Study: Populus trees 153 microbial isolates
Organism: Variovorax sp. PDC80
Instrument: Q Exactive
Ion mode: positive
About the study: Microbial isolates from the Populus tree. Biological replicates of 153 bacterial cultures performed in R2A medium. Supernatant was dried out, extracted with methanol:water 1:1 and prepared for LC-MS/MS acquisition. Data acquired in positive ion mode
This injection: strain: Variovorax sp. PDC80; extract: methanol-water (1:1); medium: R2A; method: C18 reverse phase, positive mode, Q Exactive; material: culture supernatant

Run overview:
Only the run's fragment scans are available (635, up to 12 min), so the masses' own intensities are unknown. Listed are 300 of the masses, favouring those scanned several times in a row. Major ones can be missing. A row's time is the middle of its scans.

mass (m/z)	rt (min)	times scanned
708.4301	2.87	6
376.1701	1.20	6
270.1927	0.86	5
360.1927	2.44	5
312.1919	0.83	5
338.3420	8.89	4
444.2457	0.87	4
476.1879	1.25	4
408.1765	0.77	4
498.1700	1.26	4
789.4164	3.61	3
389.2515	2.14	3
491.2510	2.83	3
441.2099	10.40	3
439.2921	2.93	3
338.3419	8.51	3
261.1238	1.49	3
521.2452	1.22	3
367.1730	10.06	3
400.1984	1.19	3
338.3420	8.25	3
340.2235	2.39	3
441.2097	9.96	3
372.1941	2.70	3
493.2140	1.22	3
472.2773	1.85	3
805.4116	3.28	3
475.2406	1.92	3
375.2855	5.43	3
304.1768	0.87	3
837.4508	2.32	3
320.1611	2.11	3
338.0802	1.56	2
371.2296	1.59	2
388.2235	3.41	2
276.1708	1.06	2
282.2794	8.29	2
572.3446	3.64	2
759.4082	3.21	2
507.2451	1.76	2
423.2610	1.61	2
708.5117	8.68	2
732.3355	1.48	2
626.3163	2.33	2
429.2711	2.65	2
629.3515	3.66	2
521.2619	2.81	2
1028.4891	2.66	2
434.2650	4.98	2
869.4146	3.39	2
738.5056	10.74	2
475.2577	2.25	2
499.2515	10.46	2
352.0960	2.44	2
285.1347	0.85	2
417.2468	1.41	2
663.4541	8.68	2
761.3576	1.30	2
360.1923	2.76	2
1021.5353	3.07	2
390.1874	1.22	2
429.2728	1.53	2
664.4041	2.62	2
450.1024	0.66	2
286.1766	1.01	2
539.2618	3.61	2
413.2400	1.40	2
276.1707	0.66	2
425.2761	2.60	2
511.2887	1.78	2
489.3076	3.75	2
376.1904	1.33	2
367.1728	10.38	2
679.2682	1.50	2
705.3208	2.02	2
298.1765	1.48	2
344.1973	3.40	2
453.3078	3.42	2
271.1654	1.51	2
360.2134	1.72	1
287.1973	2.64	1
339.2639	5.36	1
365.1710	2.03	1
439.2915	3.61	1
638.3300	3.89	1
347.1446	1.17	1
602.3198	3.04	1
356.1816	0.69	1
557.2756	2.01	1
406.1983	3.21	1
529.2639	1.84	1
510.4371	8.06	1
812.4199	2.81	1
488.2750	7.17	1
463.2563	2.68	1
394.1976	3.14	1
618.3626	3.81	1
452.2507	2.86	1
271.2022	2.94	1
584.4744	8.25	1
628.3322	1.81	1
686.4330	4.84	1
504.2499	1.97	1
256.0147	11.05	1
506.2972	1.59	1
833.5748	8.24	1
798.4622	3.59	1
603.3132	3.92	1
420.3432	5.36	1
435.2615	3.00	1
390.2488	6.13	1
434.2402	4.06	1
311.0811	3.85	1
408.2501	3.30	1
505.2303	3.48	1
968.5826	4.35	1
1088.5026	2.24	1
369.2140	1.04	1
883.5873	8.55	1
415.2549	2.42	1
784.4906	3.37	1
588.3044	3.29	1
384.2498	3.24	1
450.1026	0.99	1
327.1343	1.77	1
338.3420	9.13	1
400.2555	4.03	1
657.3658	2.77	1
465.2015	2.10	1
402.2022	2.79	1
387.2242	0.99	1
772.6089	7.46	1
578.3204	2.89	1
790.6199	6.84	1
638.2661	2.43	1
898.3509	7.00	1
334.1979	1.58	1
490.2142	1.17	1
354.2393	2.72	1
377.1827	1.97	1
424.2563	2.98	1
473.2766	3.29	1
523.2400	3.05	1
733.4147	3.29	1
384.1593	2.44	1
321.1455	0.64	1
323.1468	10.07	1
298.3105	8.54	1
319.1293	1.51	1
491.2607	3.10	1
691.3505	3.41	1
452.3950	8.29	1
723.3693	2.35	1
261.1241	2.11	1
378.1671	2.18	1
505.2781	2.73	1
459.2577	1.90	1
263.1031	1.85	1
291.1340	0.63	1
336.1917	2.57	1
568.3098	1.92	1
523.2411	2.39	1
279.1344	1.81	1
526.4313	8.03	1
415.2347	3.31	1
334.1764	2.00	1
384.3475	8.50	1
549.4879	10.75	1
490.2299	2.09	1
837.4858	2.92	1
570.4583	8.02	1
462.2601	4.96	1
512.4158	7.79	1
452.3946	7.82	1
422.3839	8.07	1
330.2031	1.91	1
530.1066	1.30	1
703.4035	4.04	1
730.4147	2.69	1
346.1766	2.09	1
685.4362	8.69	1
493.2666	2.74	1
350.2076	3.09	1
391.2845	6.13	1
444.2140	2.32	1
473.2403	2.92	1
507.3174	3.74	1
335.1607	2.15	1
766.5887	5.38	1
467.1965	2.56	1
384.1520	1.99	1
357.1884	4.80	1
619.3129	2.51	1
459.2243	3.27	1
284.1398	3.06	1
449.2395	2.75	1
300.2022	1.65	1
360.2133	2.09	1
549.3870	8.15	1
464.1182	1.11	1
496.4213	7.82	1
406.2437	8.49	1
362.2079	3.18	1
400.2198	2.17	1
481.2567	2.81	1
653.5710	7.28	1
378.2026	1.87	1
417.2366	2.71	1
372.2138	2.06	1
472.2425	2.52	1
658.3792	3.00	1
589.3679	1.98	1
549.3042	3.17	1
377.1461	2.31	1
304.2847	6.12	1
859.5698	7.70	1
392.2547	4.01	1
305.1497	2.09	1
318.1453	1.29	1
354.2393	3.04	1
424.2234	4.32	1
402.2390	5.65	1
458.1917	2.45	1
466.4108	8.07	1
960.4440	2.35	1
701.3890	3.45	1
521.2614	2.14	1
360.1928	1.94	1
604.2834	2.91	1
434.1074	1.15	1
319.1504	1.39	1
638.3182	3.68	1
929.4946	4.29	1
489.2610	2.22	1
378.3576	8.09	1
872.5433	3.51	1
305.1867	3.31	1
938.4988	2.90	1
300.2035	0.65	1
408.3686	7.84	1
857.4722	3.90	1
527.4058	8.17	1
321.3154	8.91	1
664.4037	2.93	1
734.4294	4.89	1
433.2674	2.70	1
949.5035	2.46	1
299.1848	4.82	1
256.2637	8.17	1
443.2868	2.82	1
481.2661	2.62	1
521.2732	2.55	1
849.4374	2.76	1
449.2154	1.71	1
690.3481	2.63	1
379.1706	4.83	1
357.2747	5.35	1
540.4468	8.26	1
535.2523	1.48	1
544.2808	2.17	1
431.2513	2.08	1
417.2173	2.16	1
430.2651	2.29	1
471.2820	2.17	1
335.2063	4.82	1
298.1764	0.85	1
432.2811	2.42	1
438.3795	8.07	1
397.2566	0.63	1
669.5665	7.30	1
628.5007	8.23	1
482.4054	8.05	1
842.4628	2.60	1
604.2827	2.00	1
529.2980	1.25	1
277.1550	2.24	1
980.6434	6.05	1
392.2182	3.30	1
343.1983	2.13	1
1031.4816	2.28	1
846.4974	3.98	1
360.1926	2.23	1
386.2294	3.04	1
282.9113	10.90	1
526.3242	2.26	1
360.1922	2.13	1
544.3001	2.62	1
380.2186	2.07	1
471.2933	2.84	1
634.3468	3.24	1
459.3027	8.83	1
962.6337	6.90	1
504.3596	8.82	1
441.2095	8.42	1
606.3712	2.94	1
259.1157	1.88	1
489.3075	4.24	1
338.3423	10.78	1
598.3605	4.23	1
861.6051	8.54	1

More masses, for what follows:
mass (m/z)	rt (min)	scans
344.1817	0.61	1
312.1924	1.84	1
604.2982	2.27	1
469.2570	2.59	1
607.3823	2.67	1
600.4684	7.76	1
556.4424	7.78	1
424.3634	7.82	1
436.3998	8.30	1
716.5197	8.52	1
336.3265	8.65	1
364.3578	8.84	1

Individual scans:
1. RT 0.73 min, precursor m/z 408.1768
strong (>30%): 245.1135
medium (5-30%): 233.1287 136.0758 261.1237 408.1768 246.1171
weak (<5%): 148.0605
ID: [M+H]+ of C19H25N3O7; probably Tyr-Pro-Glu, NC(Cc1ccc(O)cc1)C(=O)N1CCCC1C(=O)NC(CCC(=O)O)C(=O)O or a near isomer. Class: Polypeptides.
Assigned peaks: 136.0758 = C8H10NO+; 233.1287 = C13H17N2O2+ (C6H9NO5 lost); 245.1135 = C10H17N2O5+ (C9H9NO2 lost); 261.1237 = C14H17N2O3+ (C5H9NO4 lost); 408.1768 = precursor

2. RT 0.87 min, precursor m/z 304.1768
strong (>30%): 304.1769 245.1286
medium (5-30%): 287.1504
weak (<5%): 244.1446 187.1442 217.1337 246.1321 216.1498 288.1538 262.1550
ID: [M+H]+ of C15H21N5O2; probably N=C(N)NCCCC1NC(=O)C(Cc2ccccc2)NC1=O or a near isomer. Class: Carboxylic acids and derivatives.
Assigned peaks: 187.1442 = C9H19N2O2+ (C6H3N3 lost); 217.1337 = C13H17N2O+ (C2H5N3O lost); 244.1446 = C14H18N3O+ (CH4N2O lost); 245.1286 = C14H17N2O2+ (CH5N3 lost); 287.1504 = C15H19N4O2+ (NH3 lost); 304.1769 = precursor

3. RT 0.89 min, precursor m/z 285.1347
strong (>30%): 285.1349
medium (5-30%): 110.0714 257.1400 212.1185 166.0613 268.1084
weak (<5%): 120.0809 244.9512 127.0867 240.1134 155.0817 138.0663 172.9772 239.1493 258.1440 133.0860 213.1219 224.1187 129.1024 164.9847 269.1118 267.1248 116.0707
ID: Tentatively CYCLO(-HIS-PHE), O=C1NC(Cc2cnc[nH]2)C(=O)NC1Cc1ccccc1 or a related isomer (C15H16N4O2, [M+H]+). Class: Carboxylic acids and derivatives.
Assigned peaks: 110.0714 = C5H8N3+ (C10H9NO2 lost); 127.0867 = C6H11N2O+ (C9H6N2O lost); 138.0663 = C6H8N3O+ (C9H9NO lost); 155.0817 = C7H11N2O2+ (C8H6N2 lost); 166.0613 = C7H8N3O2+ (C8H9N lost); 212.1185 = C13H14N3+ (C2H3NO2 lost); 224.1187 = C14H14N3+ (CH3NO2 lost); 240.1134 = C14H14N3O+ (CH3NO lost); 257.1400 = C14H17N4O+ (CO lost); 268.1084 = C15H14N3O2+ (NH3 lost); 285.1349 = precursor

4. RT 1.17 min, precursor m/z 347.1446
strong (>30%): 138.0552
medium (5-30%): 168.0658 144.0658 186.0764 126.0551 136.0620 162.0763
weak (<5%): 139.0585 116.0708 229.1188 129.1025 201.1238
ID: [M+H-H2O]+ of C14H24N2O9; probably (NAM)-A, CC(=O)NC1C(O)OC(CO)C(O)C1OC(C)C(=O)NC(C)C(=O)O or a near isomer. Class: Organooxygen compounds.
Chance of each structure for C14H24N2O9 [M+H-H2O]+: (NAM)-A, CC(=O)NC1C(O)OC(CO)C(O)C1OC(C)C(=O)NC(C)C(=O)O: 50%; none of these: 50%
Assigned peaks: 126.0551 = C6H8NO2+; 138.0552 = C7H8NO2+; 144.0658 = C6H10NO3+; 162.0763 = C6H12NO4+ (C8H11NO4 lost); 168.0658 = C8H10NO3+ (C6H13NO5 lost); 186.0764 = C8H12NO4+ (C6H11NO4 lost)

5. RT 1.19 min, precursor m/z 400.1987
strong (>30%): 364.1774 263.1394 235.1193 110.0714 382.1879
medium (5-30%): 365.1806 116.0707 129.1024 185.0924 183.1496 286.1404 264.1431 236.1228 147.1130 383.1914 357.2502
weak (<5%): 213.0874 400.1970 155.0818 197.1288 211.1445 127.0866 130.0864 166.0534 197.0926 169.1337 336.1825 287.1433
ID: Tentatively NC(Cc1cnc[nH]1)C(=O)N1CCCC1C(=O)NC(Cc1ccccc1)C(=O)O or a related isomer (C20H25N5O4, [M+H]+). Class: Polypeptides.
Assigned peaks: 110.0714 = C5H8N3+; 116.0707 = C5H10NO2+; 147.1130 = C6H15N2O2+; 155.0818 = C7H11N2O2+; 183.1496 = C10H19N2O+; 185.0924 = C8H13N2O3+; 197.1288 = C10H17N2O2+; 211.1445 = C11H19N2O2+ (C9H7N3O2 lost); 213.0874 = C9H13N2O4+ (C11H13N3 lost); 235.1193 = C11H15N4O2+ (C9H11NO2 lost); 263.1394 = C14H19N2O3+ (C6H7N3O lost); 364.1774 = C20H22N5O2+ (2 H2O lost); 382.1879 = C20H24N5O3+ (H2O lost); 400.1970 = precursor

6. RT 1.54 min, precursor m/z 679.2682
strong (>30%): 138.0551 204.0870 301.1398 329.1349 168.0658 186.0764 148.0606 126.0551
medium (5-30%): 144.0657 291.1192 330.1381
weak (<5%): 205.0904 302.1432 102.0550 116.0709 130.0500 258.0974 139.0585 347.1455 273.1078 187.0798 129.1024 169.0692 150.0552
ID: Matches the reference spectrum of (NAG)(anNAM)-Ae. Formula C27H42N4O16, ion [M+H]+, structure CC(=O)NC1C(OC2C3COC(O3)C(NC(C)=O)C2OC(C)C(=O)NC(C)C(=O)NC(CCC(=O)O)C(=O)O)OC(CO)C(O)C1O. Isomers are not excluded. Compound class: Organic acids and derivatives / Carboxylic acids and derivatives.
Assigned peaks: 116.0709 = C5H10NO2+; 126.0551 = C6H8NO2+; 138.0551 = C7H8NO2+; 144.0657 = C6H10NO3+; 148.0606 = C5H10NO4+ (piece *NC(CCC(=O)O)C(=O)O); 168.0658 = C8H10NO3+; 186.0764 = C8H12NO4+; 204.0870 = C8H14NO5+ HexNAc oxonium; 291.1192 = C11H19N2O7+ (piece *OC(C)C(=O)NC(C)C(=O)NC(CCC(=O)O)C(=O)O); 301.1398 = C13H21N2O6+; 329.1349 = C14H21N2O7+

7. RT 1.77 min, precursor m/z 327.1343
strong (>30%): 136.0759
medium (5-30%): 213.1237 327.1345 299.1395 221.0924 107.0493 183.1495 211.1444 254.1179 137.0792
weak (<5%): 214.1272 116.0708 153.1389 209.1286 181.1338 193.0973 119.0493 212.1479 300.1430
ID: Tentatively O=C1NC(Cc2ccc(O)cc2)C(=O)NC1Cc1ccc(O)cc1 or a related isomer (C18H18N2O4, [M+H]+).
Assigned peaks: 107.0493 = C7H7O+; 116.0708 = C5H10NO2+; 136.0759 = C8H10NO+ (C10H9NO3 lost); 221.0924 = C11H13N2O3+ (C7H6O lost); 254.1179 = C16H16NO2+ (C2H3NO2 lost); 299.1395 = C17H19N2O3+ (CO lost); 327.1345 = precursor

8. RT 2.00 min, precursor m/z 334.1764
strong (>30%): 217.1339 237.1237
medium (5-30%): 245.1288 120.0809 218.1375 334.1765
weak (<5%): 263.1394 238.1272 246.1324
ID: Tentatively Pro-Phe-Ala, CC(NC(=O)C(Cc1ccccc1)NC(=O)C1CCCN1)C(=O)O or a related isomer (C17H23N3O4, [M+H]+). Class: Polypeptides.
Chance of each structure for C17H23N3O4 [M+H]+: Pro-Phe-Ala, CC(NC(=O)C(Cc1ccccc1)NC(=O)C1CCCN1)C(=O)O: 39%; none of these: 61%
Assigned peaks: 217.1339 = C13H17N2O+ (C4H7NO3 lost); 237.1237 = C12H17N2O3+ (C5H7NO lost); 245.1288 = C14H17N2O2+ (C3H7NO2 lost); 263.1394 = C14H19N2O3+ (C3H5NO lost); 334.1765 = precursor

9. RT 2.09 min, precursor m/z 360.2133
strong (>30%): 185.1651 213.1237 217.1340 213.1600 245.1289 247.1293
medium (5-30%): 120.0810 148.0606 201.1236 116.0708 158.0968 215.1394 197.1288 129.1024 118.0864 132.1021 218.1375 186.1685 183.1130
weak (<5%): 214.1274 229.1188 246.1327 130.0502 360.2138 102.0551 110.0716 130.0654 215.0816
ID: Tentatively Leu-Glu-Val, CC(C)CC(N)C(=O)NC(CCC(=O)O)C(=O)NC(C(=O)O)C(C)C or a related isomer (C16H29N3O6, [M+H]+).
Assigned peaks: 116.0708 = C5H10NO2+; 118.0864 = C5H12NO2+; 132.1021 = C6H14NO2+; 148.0606 = C5H10NO4+; 158.0968 = C11H12N+; 183.1130 = C9H15N2O2+ (C7H15NO4 lost); 185.1651 = C10H21N2O+ (C6H9NO5 lost); 197.1288 = C10H17N2O2+ (C6H13NO4 lost); 201.1236 = C9H17N2O3+ (C7H13NO3 lost); 213.1237 = C10H17N2O3+ (C6H13NO3 lost); 213.1600 = C11H21N2O2+ (C5H9NO4 lost); 215.1394 = C10H19N2O3+ (C6H11NO3 lost); 217.1340 = C13H17N2O+; 229.1188 = C10H17N2O4+ (C6H13NO2 lost); 245.1289 = C14H17N2O2+; 247.1293 = C10H19N2O5+ (C6H11NO lost); 360.2138 = precursor

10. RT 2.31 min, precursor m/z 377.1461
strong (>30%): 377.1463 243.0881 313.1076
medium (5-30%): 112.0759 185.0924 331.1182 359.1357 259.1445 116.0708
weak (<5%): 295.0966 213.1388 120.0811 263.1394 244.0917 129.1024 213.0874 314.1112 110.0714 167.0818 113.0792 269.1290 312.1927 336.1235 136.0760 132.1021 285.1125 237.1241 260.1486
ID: Riboflavin, Cc1cc2nc3c(=O)[nH]c(=O)nc-3n(CC(O)C(O)C(O)CO)c2cc1C or a close isomer (C17H20N4O6, [M+H]+). Class: Pteridines and derivatives.
Assigned peaks: 110.0714 = C5H8N3+; 112.0759 = C6H10NO+; 116.0708 = C5H10NO2+; 167.0818 = C8H11N2O2+; 185.0924 = C8H13N2O3+ (C9H8N2O3 lost); 213.0874 = C9H13N2O4+ (C8H8N2O2 lost); 213.1388 = C14H17N2+ (C3H4N2O6 lost); 243.0881 = C12H11N4O2+ (C5H10O4 lost); 259.1445 = C15H19N2O2+ (C2H2N2O4 lost); 263.1394 = C14H19N2O3+ (C3H2N2O3 lost); 359.1357 = C17H19N4O5+ (H2O lost); 377.1463 = precursor

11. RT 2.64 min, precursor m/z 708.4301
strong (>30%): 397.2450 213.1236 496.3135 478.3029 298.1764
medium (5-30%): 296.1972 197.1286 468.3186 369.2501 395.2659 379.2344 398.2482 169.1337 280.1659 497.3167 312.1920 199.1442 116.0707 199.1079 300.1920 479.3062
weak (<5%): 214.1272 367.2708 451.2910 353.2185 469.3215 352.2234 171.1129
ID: [M+H]+ of C34H57N7O9; probably CC(C)C(NC(=O)C(NC(=O)C1CCCN1C(=O)C(N)C(C)O)C(C)C)C(=O)NC(C(=O)N1CCCC1C(=O)N1CCCC1C(=O)O)C(C)C or a near isomer. Class: Polypeptides.
Assigned peaks: 116.0707 = C5H10NO2+; 169.1337 = C9H17N2O+; 197.1286 = C10H17N2O2+; 199.1079 = C9H15N2O3+; 199.1442 = C10H19N2O2+; 213.1236 = C10H17N2O3+; 280.1659 = C14H22N3O3+; 296.1972 = C15H26N3O3+; 298.1764 = C14H24N3O4+; 300.1920 = C14H26N3O4+; 312.1920 = C15H26N3O4+; 496.3135 = C24H42N5O6+

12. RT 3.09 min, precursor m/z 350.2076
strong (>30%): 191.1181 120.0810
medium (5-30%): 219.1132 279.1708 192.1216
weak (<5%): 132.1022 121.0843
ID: Tentatively Ala-Phe-Leu, CC(C)CC(NC(=O)C(Cc1ccccc1)NC(=O)C(C)N)C(=O)O or a related isomer (C18H27N3O4, [M+H]+).
Chance of each structure for C18H27N3O4 [M+H]+: Ala-Phe-Leu, CC(C)CC(NC(=O)C(Cc1ccccc1)NC(=O)C(C)N)C(=O)O: 11%; Ala-Phe-Ile, CCC(C)C(NC(=O)C(Cc1ccccc1)NC(=O)C(C)N)C(=O)O: 6%; none of these: 83%
Assigned peaks: 132.1022 = C6H14NO2+; 191.1181 = C11H15N2O+ (C7H13NO3 lost); 219.1132 = C12H15N2O2+ (C6H13NO2 lost); 279.1708 = C15H23N2O3+ (C3H5NO lost)

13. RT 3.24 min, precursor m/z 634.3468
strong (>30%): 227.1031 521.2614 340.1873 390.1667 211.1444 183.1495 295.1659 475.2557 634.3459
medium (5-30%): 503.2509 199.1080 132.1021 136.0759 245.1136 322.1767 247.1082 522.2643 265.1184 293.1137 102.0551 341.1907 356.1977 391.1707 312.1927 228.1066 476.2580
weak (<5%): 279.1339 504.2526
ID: Tentatively CCC(C)C(NC(=O)C(Cc1ccc(O)cc1)NC(=O)C(CC(C)C)NC(=O)C1CCCN1C(=O)C(N)CCC(=O)O)C(=O)O or a related isomer (C31H47N5O9, [M+H]+). Class: Polypeptides.
Assigned peaks: 102.0551 = C4H8NO2+; 132.1021 = C6H14NO2+; 136.0759 = C8H10NO+; 183.1495 = C10H19N2O+; 199.1080 = C9H15N2O3+; 211.1444 = C11H19N2O2+; 227.1031 = C10H15N2O4+; 245.1136 = C10H17N2O5+; 247.1082 = C13H15N2O3+; 265.1184 = C13H17N2O4+; 279.1339 = C14H19N2O4+; 293.1137 = C14H17N2O5+; 295.1659 = C15H23N2O4+; 312.1927 = C15H26N3O4+; 322.1767 = C16H24N3O4+; 340.1873 = C16H26N3O5+; 356.1977 = C20H26N3O3+; 390.1667 = C19H24N3O6+; 475.2557 = C24H35N4O6+ (C7H13NO3 lost); 503.2509 = C25H35N4O7+ (C6H13NO2 lost); 521.2614 = C25H37N4O8+ (C6H11NO lost); 634.3459 = precursor

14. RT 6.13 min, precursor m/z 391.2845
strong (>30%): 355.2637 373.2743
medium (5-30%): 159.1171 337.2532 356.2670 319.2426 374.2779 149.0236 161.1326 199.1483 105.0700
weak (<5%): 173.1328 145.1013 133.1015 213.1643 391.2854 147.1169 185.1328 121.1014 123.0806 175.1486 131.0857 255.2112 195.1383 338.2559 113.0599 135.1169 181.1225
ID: [M+H-H2O]+ of C24H40O5; probably cholic acid, CC(CCC(=O)O)C1CCC2C3C(O)CC4CC(O)CCC4(C)C3CC(O)C12C or a near isomer. Class: Steroids and steroid derivatives.
Chance of each structure: cholic acid, CC(CCC(=O)O)C1CCC2C3C(O)CC4CC(O)CCC4(C)C3CC(O)C12C as [M+H-H2O]+: 36%; CC(CCC(=O)O)C1CCC2C3CCC4CC(O)CCC4(C)C34OC4CC12C as [M+H]+: 4%; 3beta-Hydroxy-11-oxo-5beta-cholan-24-oic Acid, CC(CCC(=O)O)C1CCC2C3CCC4CC(O)CCC4(C)C3C(=O)CC12C as [M+H]+: 4%; CC(CCC(=O)O)C1CCC2C3C(O)CC4CC(O)CCC4(C)C3C(O)CC12C as [M+H-H2O]+: 4%; 3alpha,12alpha,15alpha-Trihydroxy-5beta-cholan-24-oic Acid, CC(CCC(=O)O)C1CC(O)C2C3CCC4CC(O)CCC4(C)C3CC(O)C12C as [M+H-H2O]+: 4%; none of these: 48%
Assigned peaks: 105.0700 = C8H9+; 133.1015 = C10H13+; 145.1013 = C11H13+; 149.0236 = C8H5O3+; 159.1171 = C12H15+; 161.1326 = C12H17+; 173.1328 = C13H17+; 199.1483 = C15H19+ (C9H20O4 lost); 319.2426 = C24H31+; 337.2532 = C24H33O+ (3 H2O lost); 355.2637 = C24H35O2+ (2 H2O lost); 373.2743 = C24H37O3+ (H2O lost); 391.2854 = precursor

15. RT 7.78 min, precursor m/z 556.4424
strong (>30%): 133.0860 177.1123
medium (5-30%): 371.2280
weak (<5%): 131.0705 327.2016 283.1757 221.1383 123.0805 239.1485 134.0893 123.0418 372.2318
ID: Tentatively Octaethylene glycol monododecyl ether, CCCCCCCCCCCCOCCOCCOCCOCCOCCOCCOCCOCCO or a related isomer (C28H58O9, [M+NH4]+). Class: Organooxygen compounds.
Assigned peaks: 131.0705 = C6H11O3+; 133.0860 = C6H13O3+; 177.1123 = C8H17O4+; 327.2016 = C14H31O8+; 371.2280 = C16H35O9+ (C12H27N lost)

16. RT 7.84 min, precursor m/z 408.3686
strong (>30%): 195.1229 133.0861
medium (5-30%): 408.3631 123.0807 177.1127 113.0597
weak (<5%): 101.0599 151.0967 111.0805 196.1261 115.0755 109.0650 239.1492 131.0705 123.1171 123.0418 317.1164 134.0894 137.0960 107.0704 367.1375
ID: Tentatively 2-[2-[2-(2-tetradecoxyethoxy)ethoxy]ethoxy]ethanol, CCCCCCCCCCCCCCOCCOCCOCCOCCO or a related isomer (C22H46O5, [M+NH4]+). Class: Organooxygen compounds.
Assigned peaks: 101.0599 = C5H9O2+; 111.0805 = C7H11O+; 113.0597 = C6H9O2+; 123.0807 = C8H11O+; 151.0967 = C6H15O4+; 195.1229 = C8H19O5+

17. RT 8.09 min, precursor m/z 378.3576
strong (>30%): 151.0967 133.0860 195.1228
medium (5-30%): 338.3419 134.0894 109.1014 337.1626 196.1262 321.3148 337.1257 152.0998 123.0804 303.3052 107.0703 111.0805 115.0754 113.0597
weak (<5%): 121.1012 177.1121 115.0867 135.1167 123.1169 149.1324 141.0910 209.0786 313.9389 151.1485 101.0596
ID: Tentatively 2-[2-(2-pentadecoxyethoxy)ethoxy]ethanol, CCCCCCCCCCCCCCCOCCOCCOCCO or a related isomer (C21H44O4, [M+NH4]+).
Assigned peaks: 107.0703 = C4H11O3+; 109.1014 = C8H13+; 111.0805 = C7H11O+; 113.0597 = C6H9O2+; 115.0754 = C6H11O2+; 121.1012 = C9H13+; 123.0804 = C8H11O+; 135.1167 = C10H15+; 151.0967 = C6H15O4+

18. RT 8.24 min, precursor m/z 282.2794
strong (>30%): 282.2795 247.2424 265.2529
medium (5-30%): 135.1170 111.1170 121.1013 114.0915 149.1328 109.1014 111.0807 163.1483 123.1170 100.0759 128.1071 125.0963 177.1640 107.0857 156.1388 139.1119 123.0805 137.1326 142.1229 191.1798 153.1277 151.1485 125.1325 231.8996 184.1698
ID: Tentatively the lipid FA 18:1 amide (C18H35NO, [M+H]+).
Assigned peaks: 100.0759 = C5H10NO+ (C13H26 lost); 107.0857 = C8H11+; 109.1014 = C8H13+ (C10H23NO lost); 111.0807 = C7H11O+ (C11H25N lost); 111.1170 = C8H15+ (C10H21NO lost); 114.0915 = C6H12NO+ (C12H24 lost); 121.1013 = C9H13+; 123.0805 = C8H11O+; 123.1170 = C9H15+ (C9H21NO lost); 125.0963 = C8H13O+ (C10H23N lost); 125.1325 = C9H17+ (C9H19NO lost); 128.1071 = C7H14NO+ (C11H22 lost); 135.1170 = C10H15+; 137.1326 = C10H17+ (C8H19NO lost); 139.1119 = C9H15O+ (C9H21N lost); 142.1229 = C8H16NO+ (C10H20 lost); 149.1328 = C11H17+; 151.1485 = C11H19+ (C7H17NO lost); 153.1277 = C10H17O+ (C8H19N lost); 156.1388 = C9H18NO+ (C9H18 lost); 184.1698 = C11H22NO+ (C7H14 lost); 247.2424 = C18H31+ (H2O + NH3 lost); 265.2529 = C18H33O+ (NH3 lost); 282.2795 = precursor

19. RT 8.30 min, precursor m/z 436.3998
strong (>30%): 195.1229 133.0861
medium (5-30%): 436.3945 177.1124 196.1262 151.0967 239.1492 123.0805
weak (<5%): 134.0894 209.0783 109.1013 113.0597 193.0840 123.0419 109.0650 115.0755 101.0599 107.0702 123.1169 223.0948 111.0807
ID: Tentatively 2-[2-[2-(2-hexadecoxyethoxy)ethoxy]ethoxy]ethanol, CCCCCCCCCCCCCCCCOCCOCCOCCOCCO or a related isomer (C24H50O5, [M+NH4]+). Class: Organooxygen compounds.
Assigned peaks: 123.0805 = C8H11O+; 151.0967 = C6H15O4+; 195.1229 = C8H19O5+

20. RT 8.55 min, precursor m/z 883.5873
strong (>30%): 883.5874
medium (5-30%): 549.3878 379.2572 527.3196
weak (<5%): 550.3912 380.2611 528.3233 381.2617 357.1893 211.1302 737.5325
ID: Tentatively CCCCCCCC(CC(=O)NC(CO)C(=O)NC(CO)CC(C)C)OC(=O)CC(CCCCCCC)OC(=O)CC(CCCCCCC)OC1OC(C)C(O)C(O)C1O or a related isomer (C45H84N2O13, [M+Na]+).
Chance of each structure for C45H84N2O13 [M+Na]+: CCCCCCCC(CC(=O)NC(CO)C(=O)NC(CO)CC(C)C)OC(=O)CC(CCCCCCC)OC(=O)CC(CCCCCCC)OC1OC(C)C(O)C(O)C1O: 26%; none of these: 74%
Assigned peaks: 379.2572 = C19H36N2NaO4+; 549.3878 = C29H54N2NaO6+; 883.5874 = precursor

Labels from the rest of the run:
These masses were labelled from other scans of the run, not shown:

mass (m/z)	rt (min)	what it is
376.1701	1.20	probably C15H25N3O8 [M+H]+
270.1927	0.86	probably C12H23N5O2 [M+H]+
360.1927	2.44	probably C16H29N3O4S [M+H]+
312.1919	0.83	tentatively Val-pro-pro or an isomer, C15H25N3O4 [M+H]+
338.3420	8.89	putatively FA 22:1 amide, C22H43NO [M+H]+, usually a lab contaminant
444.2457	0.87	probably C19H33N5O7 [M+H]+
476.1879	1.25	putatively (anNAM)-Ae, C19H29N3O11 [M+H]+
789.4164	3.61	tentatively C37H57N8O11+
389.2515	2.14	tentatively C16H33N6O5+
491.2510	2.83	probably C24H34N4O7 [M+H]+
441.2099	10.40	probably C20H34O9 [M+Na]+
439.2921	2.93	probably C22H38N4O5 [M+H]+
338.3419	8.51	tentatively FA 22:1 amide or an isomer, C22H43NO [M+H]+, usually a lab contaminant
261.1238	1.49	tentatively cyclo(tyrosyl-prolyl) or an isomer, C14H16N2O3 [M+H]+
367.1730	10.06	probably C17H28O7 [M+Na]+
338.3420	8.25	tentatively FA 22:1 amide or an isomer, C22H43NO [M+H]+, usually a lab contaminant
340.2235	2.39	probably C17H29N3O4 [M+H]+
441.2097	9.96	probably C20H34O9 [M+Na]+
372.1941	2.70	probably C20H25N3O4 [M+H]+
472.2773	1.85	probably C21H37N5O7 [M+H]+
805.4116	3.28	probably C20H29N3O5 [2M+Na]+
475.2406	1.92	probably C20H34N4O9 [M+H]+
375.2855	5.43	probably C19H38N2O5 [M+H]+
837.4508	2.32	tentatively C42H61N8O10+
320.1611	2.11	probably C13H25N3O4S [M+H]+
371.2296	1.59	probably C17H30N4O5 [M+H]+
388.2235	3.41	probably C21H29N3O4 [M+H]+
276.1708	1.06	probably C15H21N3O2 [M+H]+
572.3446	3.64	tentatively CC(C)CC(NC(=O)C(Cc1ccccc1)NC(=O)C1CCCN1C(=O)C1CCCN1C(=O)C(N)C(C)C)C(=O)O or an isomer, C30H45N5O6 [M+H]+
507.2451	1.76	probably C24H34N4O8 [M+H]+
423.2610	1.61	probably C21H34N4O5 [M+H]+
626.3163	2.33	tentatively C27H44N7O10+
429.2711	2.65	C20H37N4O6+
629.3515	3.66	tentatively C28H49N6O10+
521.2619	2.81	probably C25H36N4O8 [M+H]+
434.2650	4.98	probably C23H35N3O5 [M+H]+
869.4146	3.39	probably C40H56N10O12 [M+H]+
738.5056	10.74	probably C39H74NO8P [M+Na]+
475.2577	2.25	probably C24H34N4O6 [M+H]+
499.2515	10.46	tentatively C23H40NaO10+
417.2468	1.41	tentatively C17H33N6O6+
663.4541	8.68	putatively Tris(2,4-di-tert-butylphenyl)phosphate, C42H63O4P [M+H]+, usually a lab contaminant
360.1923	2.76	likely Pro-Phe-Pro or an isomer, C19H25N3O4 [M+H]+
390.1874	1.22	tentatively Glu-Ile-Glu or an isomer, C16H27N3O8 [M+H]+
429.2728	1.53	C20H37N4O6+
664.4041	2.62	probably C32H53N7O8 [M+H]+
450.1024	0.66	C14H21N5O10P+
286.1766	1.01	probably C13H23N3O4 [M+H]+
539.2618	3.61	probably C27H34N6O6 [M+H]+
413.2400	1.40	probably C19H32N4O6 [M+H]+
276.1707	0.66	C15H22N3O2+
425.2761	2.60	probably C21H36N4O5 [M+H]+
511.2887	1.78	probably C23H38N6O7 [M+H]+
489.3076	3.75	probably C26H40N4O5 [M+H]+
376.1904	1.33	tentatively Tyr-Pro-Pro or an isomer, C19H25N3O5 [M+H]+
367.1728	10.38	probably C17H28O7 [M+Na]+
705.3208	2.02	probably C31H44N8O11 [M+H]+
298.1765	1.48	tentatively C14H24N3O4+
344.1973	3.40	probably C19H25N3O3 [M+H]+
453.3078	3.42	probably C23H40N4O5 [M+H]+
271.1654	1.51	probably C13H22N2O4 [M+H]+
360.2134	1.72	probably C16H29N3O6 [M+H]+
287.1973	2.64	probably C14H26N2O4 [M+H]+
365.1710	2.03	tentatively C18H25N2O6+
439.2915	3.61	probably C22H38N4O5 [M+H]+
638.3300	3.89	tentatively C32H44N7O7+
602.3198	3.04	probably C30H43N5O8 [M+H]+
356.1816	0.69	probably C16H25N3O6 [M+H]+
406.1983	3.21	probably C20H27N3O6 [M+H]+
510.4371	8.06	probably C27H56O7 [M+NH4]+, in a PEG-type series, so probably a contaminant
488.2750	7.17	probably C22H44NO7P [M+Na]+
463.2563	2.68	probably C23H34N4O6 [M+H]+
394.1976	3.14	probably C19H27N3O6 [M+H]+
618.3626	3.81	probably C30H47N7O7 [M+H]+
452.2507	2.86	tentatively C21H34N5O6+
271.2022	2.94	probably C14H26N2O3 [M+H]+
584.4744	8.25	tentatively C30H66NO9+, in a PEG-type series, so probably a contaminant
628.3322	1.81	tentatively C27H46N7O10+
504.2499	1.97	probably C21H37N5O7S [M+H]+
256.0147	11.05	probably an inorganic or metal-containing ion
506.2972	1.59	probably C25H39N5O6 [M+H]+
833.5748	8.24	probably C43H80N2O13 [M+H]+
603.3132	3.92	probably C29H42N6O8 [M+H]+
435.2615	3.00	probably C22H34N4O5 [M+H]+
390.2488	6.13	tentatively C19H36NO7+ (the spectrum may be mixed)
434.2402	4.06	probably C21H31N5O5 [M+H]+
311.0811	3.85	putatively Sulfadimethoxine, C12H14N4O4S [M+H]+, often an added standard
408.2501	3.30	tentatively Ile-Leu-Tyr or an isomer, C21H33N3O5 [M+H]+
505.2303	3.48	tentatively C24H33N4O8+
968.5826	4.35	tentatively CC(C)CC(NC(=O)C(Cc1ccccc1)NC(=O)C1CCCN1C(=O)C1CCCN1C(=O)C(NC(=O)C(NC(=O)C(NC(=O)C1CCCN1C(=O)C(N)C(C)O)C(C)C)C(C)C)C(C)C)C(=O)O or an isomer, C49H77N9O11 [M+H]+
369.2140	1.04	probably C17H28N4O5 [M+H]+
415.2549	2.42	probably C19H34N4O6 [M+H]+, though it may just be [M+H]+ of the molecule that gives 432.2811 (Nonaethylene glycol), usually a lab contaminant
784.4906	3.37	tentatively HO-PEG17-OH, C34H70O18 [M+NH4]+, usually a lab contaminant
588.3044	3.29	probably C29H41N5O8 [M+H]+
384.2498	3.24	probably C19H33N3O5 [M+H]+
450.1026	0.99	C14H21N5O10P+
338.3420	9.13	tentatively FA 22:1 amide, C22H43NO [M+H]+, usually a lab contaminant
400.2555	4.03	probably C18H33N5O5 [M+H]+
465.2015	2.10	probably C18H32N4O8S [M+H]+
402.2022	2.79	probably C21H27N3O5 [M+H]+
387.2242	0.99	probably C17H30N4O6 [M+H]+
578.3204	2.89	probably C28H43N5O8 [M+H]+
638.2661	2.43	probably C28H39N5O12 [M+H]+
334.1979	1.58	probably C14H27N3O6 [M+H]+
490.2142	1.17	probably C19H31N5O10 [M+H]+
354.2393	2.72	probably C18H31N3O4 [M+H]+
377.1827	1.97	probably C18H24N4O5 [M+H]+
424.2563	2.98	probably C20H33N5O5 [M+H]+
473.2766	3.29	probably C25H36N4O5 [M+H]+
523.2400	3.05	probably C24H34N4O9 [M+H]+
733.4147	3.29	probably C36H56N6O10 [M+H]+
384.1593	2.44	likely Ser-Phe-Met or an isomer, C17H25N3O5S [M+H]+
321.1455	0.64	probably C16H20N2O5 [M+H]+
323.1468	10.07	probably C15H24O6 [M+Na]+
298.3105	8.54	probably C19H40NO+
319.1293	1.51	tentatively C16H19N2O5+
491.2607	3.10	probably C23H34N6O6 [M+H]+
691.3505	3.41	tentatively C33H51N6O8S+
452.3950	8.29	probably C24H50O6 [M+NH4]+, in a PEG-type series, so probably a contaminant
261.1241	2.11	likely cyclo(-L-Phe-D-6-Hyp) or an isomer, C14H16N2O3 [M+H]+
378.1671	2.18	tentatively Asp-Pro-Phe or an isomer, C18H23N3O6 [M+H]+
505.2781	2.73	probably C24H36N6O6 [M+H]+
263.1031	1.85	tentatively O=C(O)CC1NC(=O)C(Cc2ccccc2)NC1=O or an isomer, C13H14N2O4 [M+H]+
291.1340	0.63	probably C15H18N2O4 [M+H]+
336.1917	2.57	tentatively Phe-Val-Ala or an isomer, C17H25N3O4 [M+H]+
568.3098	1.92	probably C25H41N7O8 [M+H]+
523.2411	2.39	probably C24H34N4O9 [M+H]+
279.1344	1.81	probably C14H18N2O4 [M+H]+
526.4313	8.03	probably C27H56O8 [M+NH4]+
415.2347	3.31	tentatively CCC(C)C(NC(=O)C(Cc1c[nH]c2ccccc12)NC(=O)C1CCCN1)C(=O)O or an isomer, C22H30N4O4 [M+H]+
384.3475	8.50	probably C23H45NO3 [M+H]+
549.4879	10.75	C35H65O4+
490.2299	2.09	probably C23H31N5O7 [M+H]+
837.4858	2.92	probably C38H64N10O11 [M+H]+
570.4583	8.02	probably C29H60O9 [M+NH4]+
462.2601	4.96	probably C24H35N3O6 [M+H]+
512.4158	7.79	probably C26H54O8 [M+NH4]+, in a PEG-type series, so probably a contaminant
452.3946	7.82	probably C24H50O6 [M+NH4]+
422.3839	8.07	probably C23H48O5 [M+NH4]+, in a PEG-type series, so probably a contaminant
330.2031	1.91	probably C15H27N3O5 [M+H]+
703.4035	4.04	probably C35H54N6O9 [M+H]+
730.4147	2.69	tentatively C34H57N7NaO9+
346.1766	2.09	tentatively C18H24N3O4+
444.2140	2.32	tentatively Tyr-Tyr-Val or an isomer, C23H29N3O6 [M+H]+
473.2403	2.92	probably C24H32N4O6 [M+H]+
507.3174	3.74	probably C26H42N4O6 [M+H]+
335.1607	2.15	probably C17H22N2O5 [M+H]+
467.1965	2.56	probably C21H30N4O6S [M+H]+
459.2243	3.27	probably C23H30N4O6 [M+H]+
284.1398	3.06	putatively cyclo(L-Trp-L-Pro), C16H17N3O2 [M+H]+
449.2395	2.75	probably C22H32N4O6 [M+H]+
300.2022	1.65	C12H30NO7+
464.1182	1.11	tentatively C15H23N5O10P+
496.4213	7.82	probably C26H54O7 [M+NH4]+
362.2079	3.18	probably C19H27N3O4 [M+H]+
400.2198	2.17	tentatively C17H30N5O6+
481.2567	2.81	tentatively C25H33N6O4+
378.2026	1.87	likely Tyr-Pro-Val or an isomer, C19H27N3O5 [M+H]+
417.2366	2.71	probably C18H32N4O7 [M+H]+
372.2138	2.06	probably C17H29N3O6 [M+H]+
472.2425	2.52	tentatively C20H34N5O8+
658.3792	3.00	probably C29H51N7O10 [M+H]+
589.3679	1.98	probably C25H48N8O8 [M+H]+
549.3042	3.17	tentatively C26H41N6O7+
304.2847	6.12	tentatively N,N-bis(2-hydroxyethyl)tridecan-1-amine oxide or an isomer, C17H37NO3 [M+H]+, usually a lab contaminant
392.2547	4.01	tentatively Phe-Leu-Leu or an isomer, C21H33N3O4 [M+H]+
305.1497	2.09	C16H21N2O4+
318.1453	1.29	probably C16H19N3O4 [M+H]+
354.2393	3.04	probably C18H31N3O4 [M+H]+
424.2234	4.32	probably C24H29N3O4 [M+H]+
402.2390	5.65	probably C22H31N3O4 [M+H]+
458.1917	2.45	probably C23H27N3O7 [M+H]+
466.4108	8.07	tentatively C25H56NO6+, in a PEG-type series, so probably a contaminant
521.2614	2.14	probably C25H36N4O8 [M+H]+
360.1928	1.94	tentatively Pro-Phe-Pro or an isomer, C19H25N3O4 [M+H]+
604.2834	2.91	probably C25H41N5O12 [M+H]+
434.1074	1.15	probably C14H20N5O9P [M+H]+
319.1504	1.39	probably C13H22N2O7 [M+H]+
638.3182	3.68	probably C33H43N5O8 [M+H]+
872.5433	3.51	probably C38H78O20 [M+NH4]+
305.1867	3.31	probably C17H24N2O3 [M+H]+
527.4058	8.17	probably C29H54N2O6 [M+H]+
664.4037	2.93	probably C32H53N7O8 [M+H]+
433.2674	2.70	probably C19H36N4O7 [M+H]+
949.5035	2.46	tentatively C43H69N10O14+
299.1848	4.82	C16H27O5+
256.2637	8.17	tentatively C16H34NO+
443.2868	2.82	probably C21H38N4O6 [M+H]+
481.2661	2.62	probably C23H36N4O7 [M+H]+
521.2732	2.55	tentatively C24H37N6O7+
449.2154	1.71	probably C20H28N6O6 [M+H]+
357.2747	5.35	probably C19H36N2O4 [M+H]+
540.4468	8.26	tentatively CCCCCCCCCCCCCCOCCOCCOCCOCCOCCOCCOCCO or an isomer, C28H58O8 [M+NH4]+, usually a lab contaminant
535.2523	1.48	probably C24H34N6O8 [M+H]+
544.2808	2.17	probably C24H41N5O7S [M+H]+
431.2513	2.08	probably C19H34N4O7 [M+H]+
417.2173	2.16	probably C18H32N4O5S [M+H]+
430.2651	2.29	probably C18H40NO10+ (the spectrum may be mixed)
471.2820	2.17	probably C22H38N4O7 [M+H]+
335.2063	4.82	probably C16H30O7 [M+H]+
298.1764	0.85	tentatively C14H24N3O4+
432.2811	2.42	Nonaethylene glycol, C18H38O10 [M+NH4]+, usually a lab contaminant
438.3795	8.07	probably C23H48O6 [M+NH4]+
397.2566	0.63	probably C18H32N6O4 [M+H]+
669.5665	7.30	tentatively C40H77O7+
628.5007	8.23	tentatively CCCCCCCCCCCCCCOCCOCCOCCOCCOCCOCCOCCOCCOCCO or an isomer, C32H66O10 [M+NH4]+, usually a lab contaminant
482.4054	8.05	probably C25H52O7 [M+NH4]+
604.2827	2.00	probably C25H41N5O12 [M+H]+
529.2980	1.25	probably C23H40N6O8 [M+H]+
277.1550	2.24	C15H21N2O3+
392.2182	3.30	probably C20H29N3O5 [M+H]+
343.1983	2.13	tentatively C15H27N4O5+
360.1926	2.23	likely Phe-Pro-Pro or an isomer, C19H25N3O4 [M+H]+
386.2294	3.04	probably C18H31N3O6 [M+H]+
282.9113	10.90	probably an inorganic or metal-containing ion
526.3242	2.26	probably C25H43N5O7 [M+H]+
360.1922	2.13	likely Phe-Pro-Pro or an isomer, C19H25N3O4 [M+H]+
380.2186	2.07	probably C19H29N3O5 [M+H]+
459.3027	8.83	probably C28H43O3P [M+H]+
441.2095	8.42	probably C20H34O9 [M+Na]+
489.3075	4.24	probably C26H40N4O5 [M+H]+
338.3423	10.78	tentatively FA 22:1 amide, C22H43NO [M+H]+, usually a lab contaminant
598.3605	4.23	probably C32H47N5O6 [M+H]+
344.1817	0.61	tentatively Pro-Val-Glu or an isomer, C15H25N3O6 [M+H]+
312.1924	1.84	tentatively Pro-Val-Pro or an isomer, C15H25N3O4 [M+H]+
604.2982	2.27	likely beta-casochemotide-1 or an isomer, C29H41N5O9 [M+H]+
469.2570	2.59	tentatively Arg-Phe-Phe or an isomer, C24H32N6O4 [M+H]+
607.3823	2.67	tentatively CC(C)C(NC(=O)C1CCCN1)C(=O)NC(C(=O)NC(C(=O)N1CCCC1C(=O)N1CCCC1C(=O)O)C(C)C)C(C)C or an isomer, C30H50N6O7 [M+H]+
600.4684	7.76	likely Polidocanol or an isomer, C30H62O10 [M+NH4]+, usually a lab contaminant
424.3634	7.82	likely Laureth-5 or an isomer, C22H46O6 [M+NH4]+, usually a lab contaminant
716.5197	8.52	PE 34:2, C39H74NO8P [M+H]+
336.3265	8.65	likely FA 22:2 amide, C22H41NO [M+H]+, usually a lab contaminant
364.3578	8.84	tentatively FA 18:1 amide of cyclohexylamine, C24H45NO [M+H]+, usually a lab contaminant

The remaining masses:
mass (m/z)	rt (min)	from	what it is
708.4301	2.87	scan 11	likely CC(C)C(NC(=O)C(NC(=O)C1CCCN1C(=O)C(N)C(C)O)C(C)C)C(=O)NC(C(=O)N1CCCC1C(=O)N1CCCC1C(=O)O)C(C)C or an isomer, C34H57N7O9 [M+H]+
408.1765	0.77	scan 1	likely Tyr-Pro-Glu or an isomer, C19H25N3O7 [M+H]+
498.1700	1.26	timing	probably [M+Na]+ of the molecule that gives 476.1879 (putatively (anNAM)-Ae)
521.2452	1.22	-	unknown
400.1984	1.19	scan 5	tentatively NC(Cc1cnc[nH]1)C(=O)N1CCCC1C(=O)NC(Cc1ccccc1)C(=O)O or an isomer, C20H25N5O4 [M+H]+
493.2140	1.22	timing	probably [M+NH4]+ of the molecule that gives 476.1879 (putatively (anNAM)-Ae)
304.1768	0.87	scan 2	likely N=C(N)NCCCC1NC(=O)C(Cc2ccccc2)NC1=O or an isomer, C15H21N5O2 [M+H]+
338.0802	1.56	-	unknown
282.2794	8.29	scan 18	tentatively FA 18:1 amide, C18H35NO [M+H]+, usually a lab contaminant
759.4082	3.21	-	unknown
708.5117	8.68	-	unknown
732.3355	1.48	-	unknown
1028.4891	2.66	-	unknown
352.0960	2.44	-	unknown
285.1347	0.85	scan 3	tentatively CYCLO(-HIS-PHE) or an isomer, C15H16N4O2 [M+H]+
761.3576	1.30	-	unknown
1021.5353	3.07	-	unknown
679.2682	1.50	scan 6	putatively (NAG)(anNAM)-Ae, C27H42N4O16 [M+H]+
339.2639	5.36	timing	probably [M+H-2H2O]+ of the molecule that gives 375.2855 (C19H38N2O5)
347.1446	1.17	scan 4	likely (NAM)-A or an isomer, C14H24N2O9 [M+H-H2O]+
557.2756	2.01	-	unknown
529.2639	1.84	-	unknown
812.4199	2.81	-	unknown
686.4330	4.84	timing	probably [2M+NH4]+ of the molecule that gives 335.2063 (C16H30O7)
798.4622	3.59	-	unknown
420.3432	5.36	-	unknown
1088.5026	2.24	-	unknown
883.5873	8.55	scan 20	tentatively CCCCCCCC(CC(=O)NC(CO)C(=O)NC(CO)CC(C)C)OC(=O)CC(CCCCCCC)OC(=O)CC(CCCCCCC)OC1OC(C)C(O)C(O)C1O or an isomer, C45H84N2O13 [M+Na]+
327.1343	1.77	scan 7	tentatively O=C1NC(Cc2ccc(O)cc2)C(=O)NC1Cc1ccc(O)cc1 or an isomer, C18H18N2O4 [M+H]+
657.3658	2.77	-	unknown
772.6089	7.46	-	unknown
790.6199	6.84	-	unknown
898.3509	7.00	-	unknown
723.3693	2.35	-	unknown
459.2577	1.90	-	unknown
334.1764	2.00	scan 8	tentatively Pro-Phe-Ala or an isomer, C17H23N3O4 [M+H]+
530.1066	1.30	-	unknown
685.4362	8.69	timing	probably [M+Na]+ of the molecule that gives 663.4541 (putatively Tris(2,4-di-tert-butylphenyl)phosphate), usually a lab contaminant
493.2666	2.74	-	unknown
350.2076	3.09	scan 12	tentatively Ala-Phe-Leu or an isomer, C18H27N3O4 [M+H]+
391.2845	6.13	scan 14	likely cholic acid or an isomer, C24H40O5 [M+H-H2O]+
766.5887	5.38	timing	probably [2M+NH4]+ of the molecule that gives 375.2855 (C19H38N2O5)
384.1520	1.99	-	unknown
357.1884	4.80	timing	probably [M+Na]+ of the molecule that gives 335.2063 (C16H30O7)
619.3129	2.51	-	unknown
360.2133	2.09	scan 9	tentatively Leu-Glu-Val or an isomer, C16H29N3O6 [M+H]+
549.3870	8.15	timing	probably [M+Na]+ of the molecule that gives 527.4058 (C29H54N2O6)
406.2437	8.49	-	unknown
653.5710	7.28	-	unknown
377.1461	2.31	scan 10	Riboflavin or an isomer, C17H20N4O6 [M+H]+
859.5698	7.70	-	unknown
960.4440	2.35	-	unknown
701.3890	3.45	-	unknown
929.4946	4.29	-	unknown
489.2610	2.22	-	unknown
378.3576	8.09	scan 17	tentatively 2-[2-(2-pentadecoxyethoxy)ethoxy]ethanol or an isomer, C21H44O4 [M+NH4]+, usually a lab contaminant
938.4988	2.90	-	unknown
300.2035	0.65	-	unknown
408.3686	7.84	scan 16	tentatively 2-[2-[2-(2-tetradecoxyethoxy)ethoxy]ethoxy]ethanol or an isomer, C22H46O5 [M+NH4]+, usually a lab contaminant
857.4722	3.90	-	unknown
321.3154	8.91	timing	probably [M+H-NH3]+ of the molecule that gives 338.3420 (putatively FA 22:1 amide), usually a lab contaminant
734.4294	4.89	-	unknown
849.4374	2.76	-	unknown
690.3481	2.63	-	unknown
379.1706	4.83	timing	probably [M+2Na-H]+ of the molecule that gives 335.2063 (C16H30O7)
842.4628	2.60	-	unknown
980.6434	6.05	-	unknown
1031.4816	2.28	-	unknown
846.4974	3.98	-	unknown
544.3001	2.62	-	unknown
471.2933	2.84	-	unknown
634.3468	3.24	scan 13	tentatively CCC(C)C(NC(=O)C(Cc1ccc(O)cc1)NC(=O)C(CC(C)C)NC(=O)C1CCCN1C(=O)C(N)CCC(=O)O)C(=O)O or an isomer, C31H47N5O9 [M+H]+
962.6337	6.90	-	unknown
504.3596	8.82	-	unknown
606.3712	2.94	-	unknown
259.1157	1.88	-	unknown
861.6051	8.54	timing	probably [M+H]+ of the molecule that gives 883.5873 (C45H84N2O13)
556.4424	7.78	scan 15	tentatively Octaethylene glycol monododecyl ether or an isomer, C28H58O9 [M+NH4]+, usually a lab contaminant
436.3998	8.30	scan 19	tentatively 2-[2-[2-(2-hexadecoxyethoxy)ethoxy]ethoxy]ethanol or an isomer, C24H50O5 [M+NH4]+, usually a lab contaminant

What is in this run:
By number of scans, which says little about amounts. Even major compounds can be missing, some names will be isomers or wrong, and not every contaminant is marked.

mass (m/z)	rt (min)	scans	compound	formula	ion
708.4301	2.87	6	likely CC(C)C(NC(=O)C(NC(=O)C1CCCN1C(=O)C(N)C(C)O)C(C)C)C(=O)NC(C(=O)N1CCCC1C(=O)N1CCCC1C(=O)O)C(C)C or an isomer	C34H57N7O9	[M+H]+
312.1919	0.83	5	tentatively Val-pro-pro or an isomer	C15H25N3O4	[M+H]+
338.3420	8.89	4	putatively FA 22:1 amide, usually a lab contaminant	C22H43NO	[M+H]+
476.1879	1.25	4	putatively (anNAM)-Ae	C19H29N3O11	[M+H]+
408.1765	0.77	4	likely Tyr-Pro-Glu or an isomer	C19H25N3O7	[M+H]+
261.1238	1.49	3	tentatively cyclo(tyrosyl-prolyl) or an isomer	C14H16N2O3	[M+H]+
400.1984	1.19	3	tentatively NC(Cc1cnc[nH]1)C(=O)N1CCCC1C(=O)NC(Cc1ccccc1)C(=O)O or an isomer	C20H25N5O4	[M+H]+
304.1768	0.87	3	likely N=C(N)NCCCC1NC(=O)C(Cc2ccccc2)NC1=O or an isomer	C15H21N5O2	[M+H]+
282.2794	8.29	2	tentatively FA 18:1 amide, usually a lab contaminant	C18H35NO	[M+H]+
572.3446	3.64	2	tentatively CC(C)CC(NC(=O)C(Cc1ccccc1)NC(=O)C1CCCN1C(=O)C1CCCN1C(=O)C(N)C(C)C)C(=O)O or an isomer	C30H45N5O6	[M+H]+
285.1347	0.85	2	tentatively CYCLO(-HIS-PHE) or an isomer	C15H16N4O2	[M+H]+
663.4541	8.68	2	putatively Tris(2,4-di-tert-butylphenyl)phosphate, usually a lab contaminant	C42H63O4P	[M+H]+
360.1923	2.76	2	likely Pro-Phe-Pro or an isomer	C19H25N3O4	[M+H]+
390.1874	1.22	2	tentatively Glu-Ile-Glu or an isomer	C16H27N3O8	[M+H]+
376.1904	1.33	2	tentatively Tyr-Pro-Pro or an isomer	C19H25N3O5	[M+H]+
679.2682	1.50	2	putatively (NAG)(anNAM)-Ae	C27H42N4O16	[M+H]+
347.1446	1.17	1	likely (NAM)-A or an isomer	C14H24N2O9	[M+H-H2O]+
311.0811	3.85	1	putatively Sulfadimethoxine, often an added standard	C12H14N4O4S	[M+H]+
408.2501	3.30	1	tentatively Ile-Leu-Tyr or an isomer	C21H33N3O5	[M+H]+
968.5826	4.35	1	tentatively CC(C)CC(NC(=O)C(Cc1ccccc1)NC(=O)C1CCCN1C(=O)C1CCCN1C(=O)C(NC(=O)C(NC(=O)C(NC(=O)C1CCCN1C(=O)C(N)C(C)O)C(C)C)C(C)C)C(C)C)C(=O)O or an isomer	C49H77N9O11	[M+H]+
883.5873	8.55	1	tentatively CCCCCCCC(CC(=O)NC(CO)C(=O)NC(CO)CC(C)C)OC(=O)CC(CCCCCCC)OC(=O)CC(CCCCCCC)OC1OC(C)C(O)C(O)C1O or an isomer	C45H84N2O13	[M+Na]+
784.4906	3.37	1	tentatively HO-PEG17-OH, usually a lab contaminant	C34H70O18	[M+NH4]+
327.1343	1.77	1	tentatively O=C1NC(Cc2ccc(O)cc2)C(=O)NC1Cc1ccc(O)cc1 or an isomer	C18H18N2O4	[M+H]+
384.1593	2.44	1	likely Ser-Phe-Met or an isomer	C17H25N3O5S	[M+H]+
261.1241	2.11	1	likely cyclo(-L-Phe-D-6-Hyp) or an isomer	C14H16N2O3	[M+H]+
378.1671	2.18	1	tentatively Asp-Pro-Phe or an isomer	C18H23N3O6	[M+H]+
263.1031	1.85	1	tentatively O=C(O)CC1NC(=O)C(Cc2ccccc2)NC1=O or an isomer	C13H14N2O4	[M+H]+
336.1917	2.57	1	tentatively Phe-Val-Ala or an isomer	C17H25N3O4	[M+H]+
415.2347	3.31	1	tentatively CCC(C)C(NC(=O)C(Cc1c[nH]c2ccccc12)NC(=O)C1CCCN1)C(=O)O or an isomer	C22H30N4O4	[M+H]+
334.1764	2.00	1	tentatively Pro-Phe-Ala or an isomer	C17H23N3O4	[M+H]+
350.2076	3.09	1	tentatively Ala-Phe-Leu or an isomer	C18H27N3O4	[M+H]+
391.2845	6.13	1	likely cholic acid or an isomer	C24H40O5	[M+H-H2O]+
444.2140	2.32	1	tentatively Tyr-Tyr-Val or an isomer	C23H29N3O6	[M+H]+
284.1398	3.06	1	putatively cyclo(L-Trp-L-Pro)	C16H17N3O2	[M+H]+
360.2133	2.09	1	tentatively Leu-Glu-Val or an isomer	C16H29N3O6	[M+H]+
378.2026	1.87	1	likely Tyr-Pro-Val or an isomer	C19H27N3O5	[M+H]+
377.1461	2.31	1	Riboflavin or an isomer	C17H20N4O6	[M+H]+
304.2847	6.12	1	tentatively N,N-bis(2-hydroxyethyl)tridecan-1-amine oxide or an isomer, usually a lab contaminant	C17H37NO3	[M+H]+
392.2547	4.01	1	tentatively Phe-Leu-Leu or an isomer	C21H33N3O4	[M+H]+
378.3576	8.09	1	tentatively 2-[2-(2-pentadecoxyethoxy)ethoxy]ethanol or an isomer, usually a lab contaminant	C21H44O4	[M+NH4]+
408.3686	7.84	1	tentatively 2-[2-[2-(2-tetradecoxyethoxy)ethoxy]ethoxy]ethanol or an isomer, usually a lab contaminant	C22H46O5	[M+NH4]+
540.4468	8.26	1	tentatively CCCCCCCCCCCCCCOCCOCCOCCOCCOCCOCCOCCO or an isomer, usually a lab contaminant	C28H58O8	[M+NH4]+
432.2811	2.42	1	Nonaethylene glycol, usually a lab contaminant	C18H38O10	[M+NH4]+
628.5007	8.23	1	tentatively CCCCCCCCCCCCCCOCCOCCOCCOCCOCCOCCOCCOCCOCCO or an isomer, usually a lab contaminant	C32H66O10	[M+NH4]+
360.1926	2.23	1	likely Phe-Pro-Pro or an isomer	C19H25N3O4	[M+H]+
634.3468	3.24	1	tentatively CCC(C)C(NC(=O)C(Cc1ccc(O)cc1)NC(=O)C(CC(C)C)NC(=O)C1CCCN1C(=O)C(N)CCC(=O)O)C(=O)O or an isomer	C31H47N5O9	[M+H]+
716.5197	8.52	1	PE 34:2	C39H74NO8P	[M+H]+
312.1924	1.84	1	tentatively Pro-Val-Pro or an isomer	C15H25N3O4	[M+H]+
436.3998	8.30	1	tentatively 2-[2-[2-(2-hexadecoxyethoxy)ethoxy]ethoxy]ethanol or an isomer, usually a lab contaminant	C24H50O5	[M+NH4]+
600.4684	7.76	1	likely Polidocanol or an isomer, usually a lab contaminant	C30H62O10	[M+NH4]+
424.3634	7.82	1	likely Laureth-5 or an isomer, usually a lab contaminant	C22H46O6	[M+NH4]+
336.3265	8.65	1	likely FA 22:2 amide, usually a lab contaminant	C22H41NO	[M+H]+
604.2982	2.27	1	likely beta-casochemotide-1 or an isomer	C29H41N5O9	[M+H]+
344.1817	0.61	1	tentatively Pro-Val-Glu or an isomer	C15H25N3O6	[M+H]+
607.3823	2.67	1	tentatively CC(C)C(NC(=O)C1CCCN1)C(=O)NC(C(=O)NC(C(=O)N1CCCC1C(=O)N1CCCC1C(=O)O)C(C)C)C(C)C or an isomer	C30H50N6O7	[M+H]+
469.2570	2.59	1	tentatively Arg-Phe-Phe or an isomer	C24H32N6O4	[M+H]+
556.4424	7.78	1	tentatively Octaethylene glycol monododecyl ether or an isomer, usually a lab contaminant	C28H58O9	[M+NH4]+
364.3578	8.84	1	tentatively FA 18:1 amide of cyclohexylamine, usually a lab contaminant	C24H45NO	[M+H]+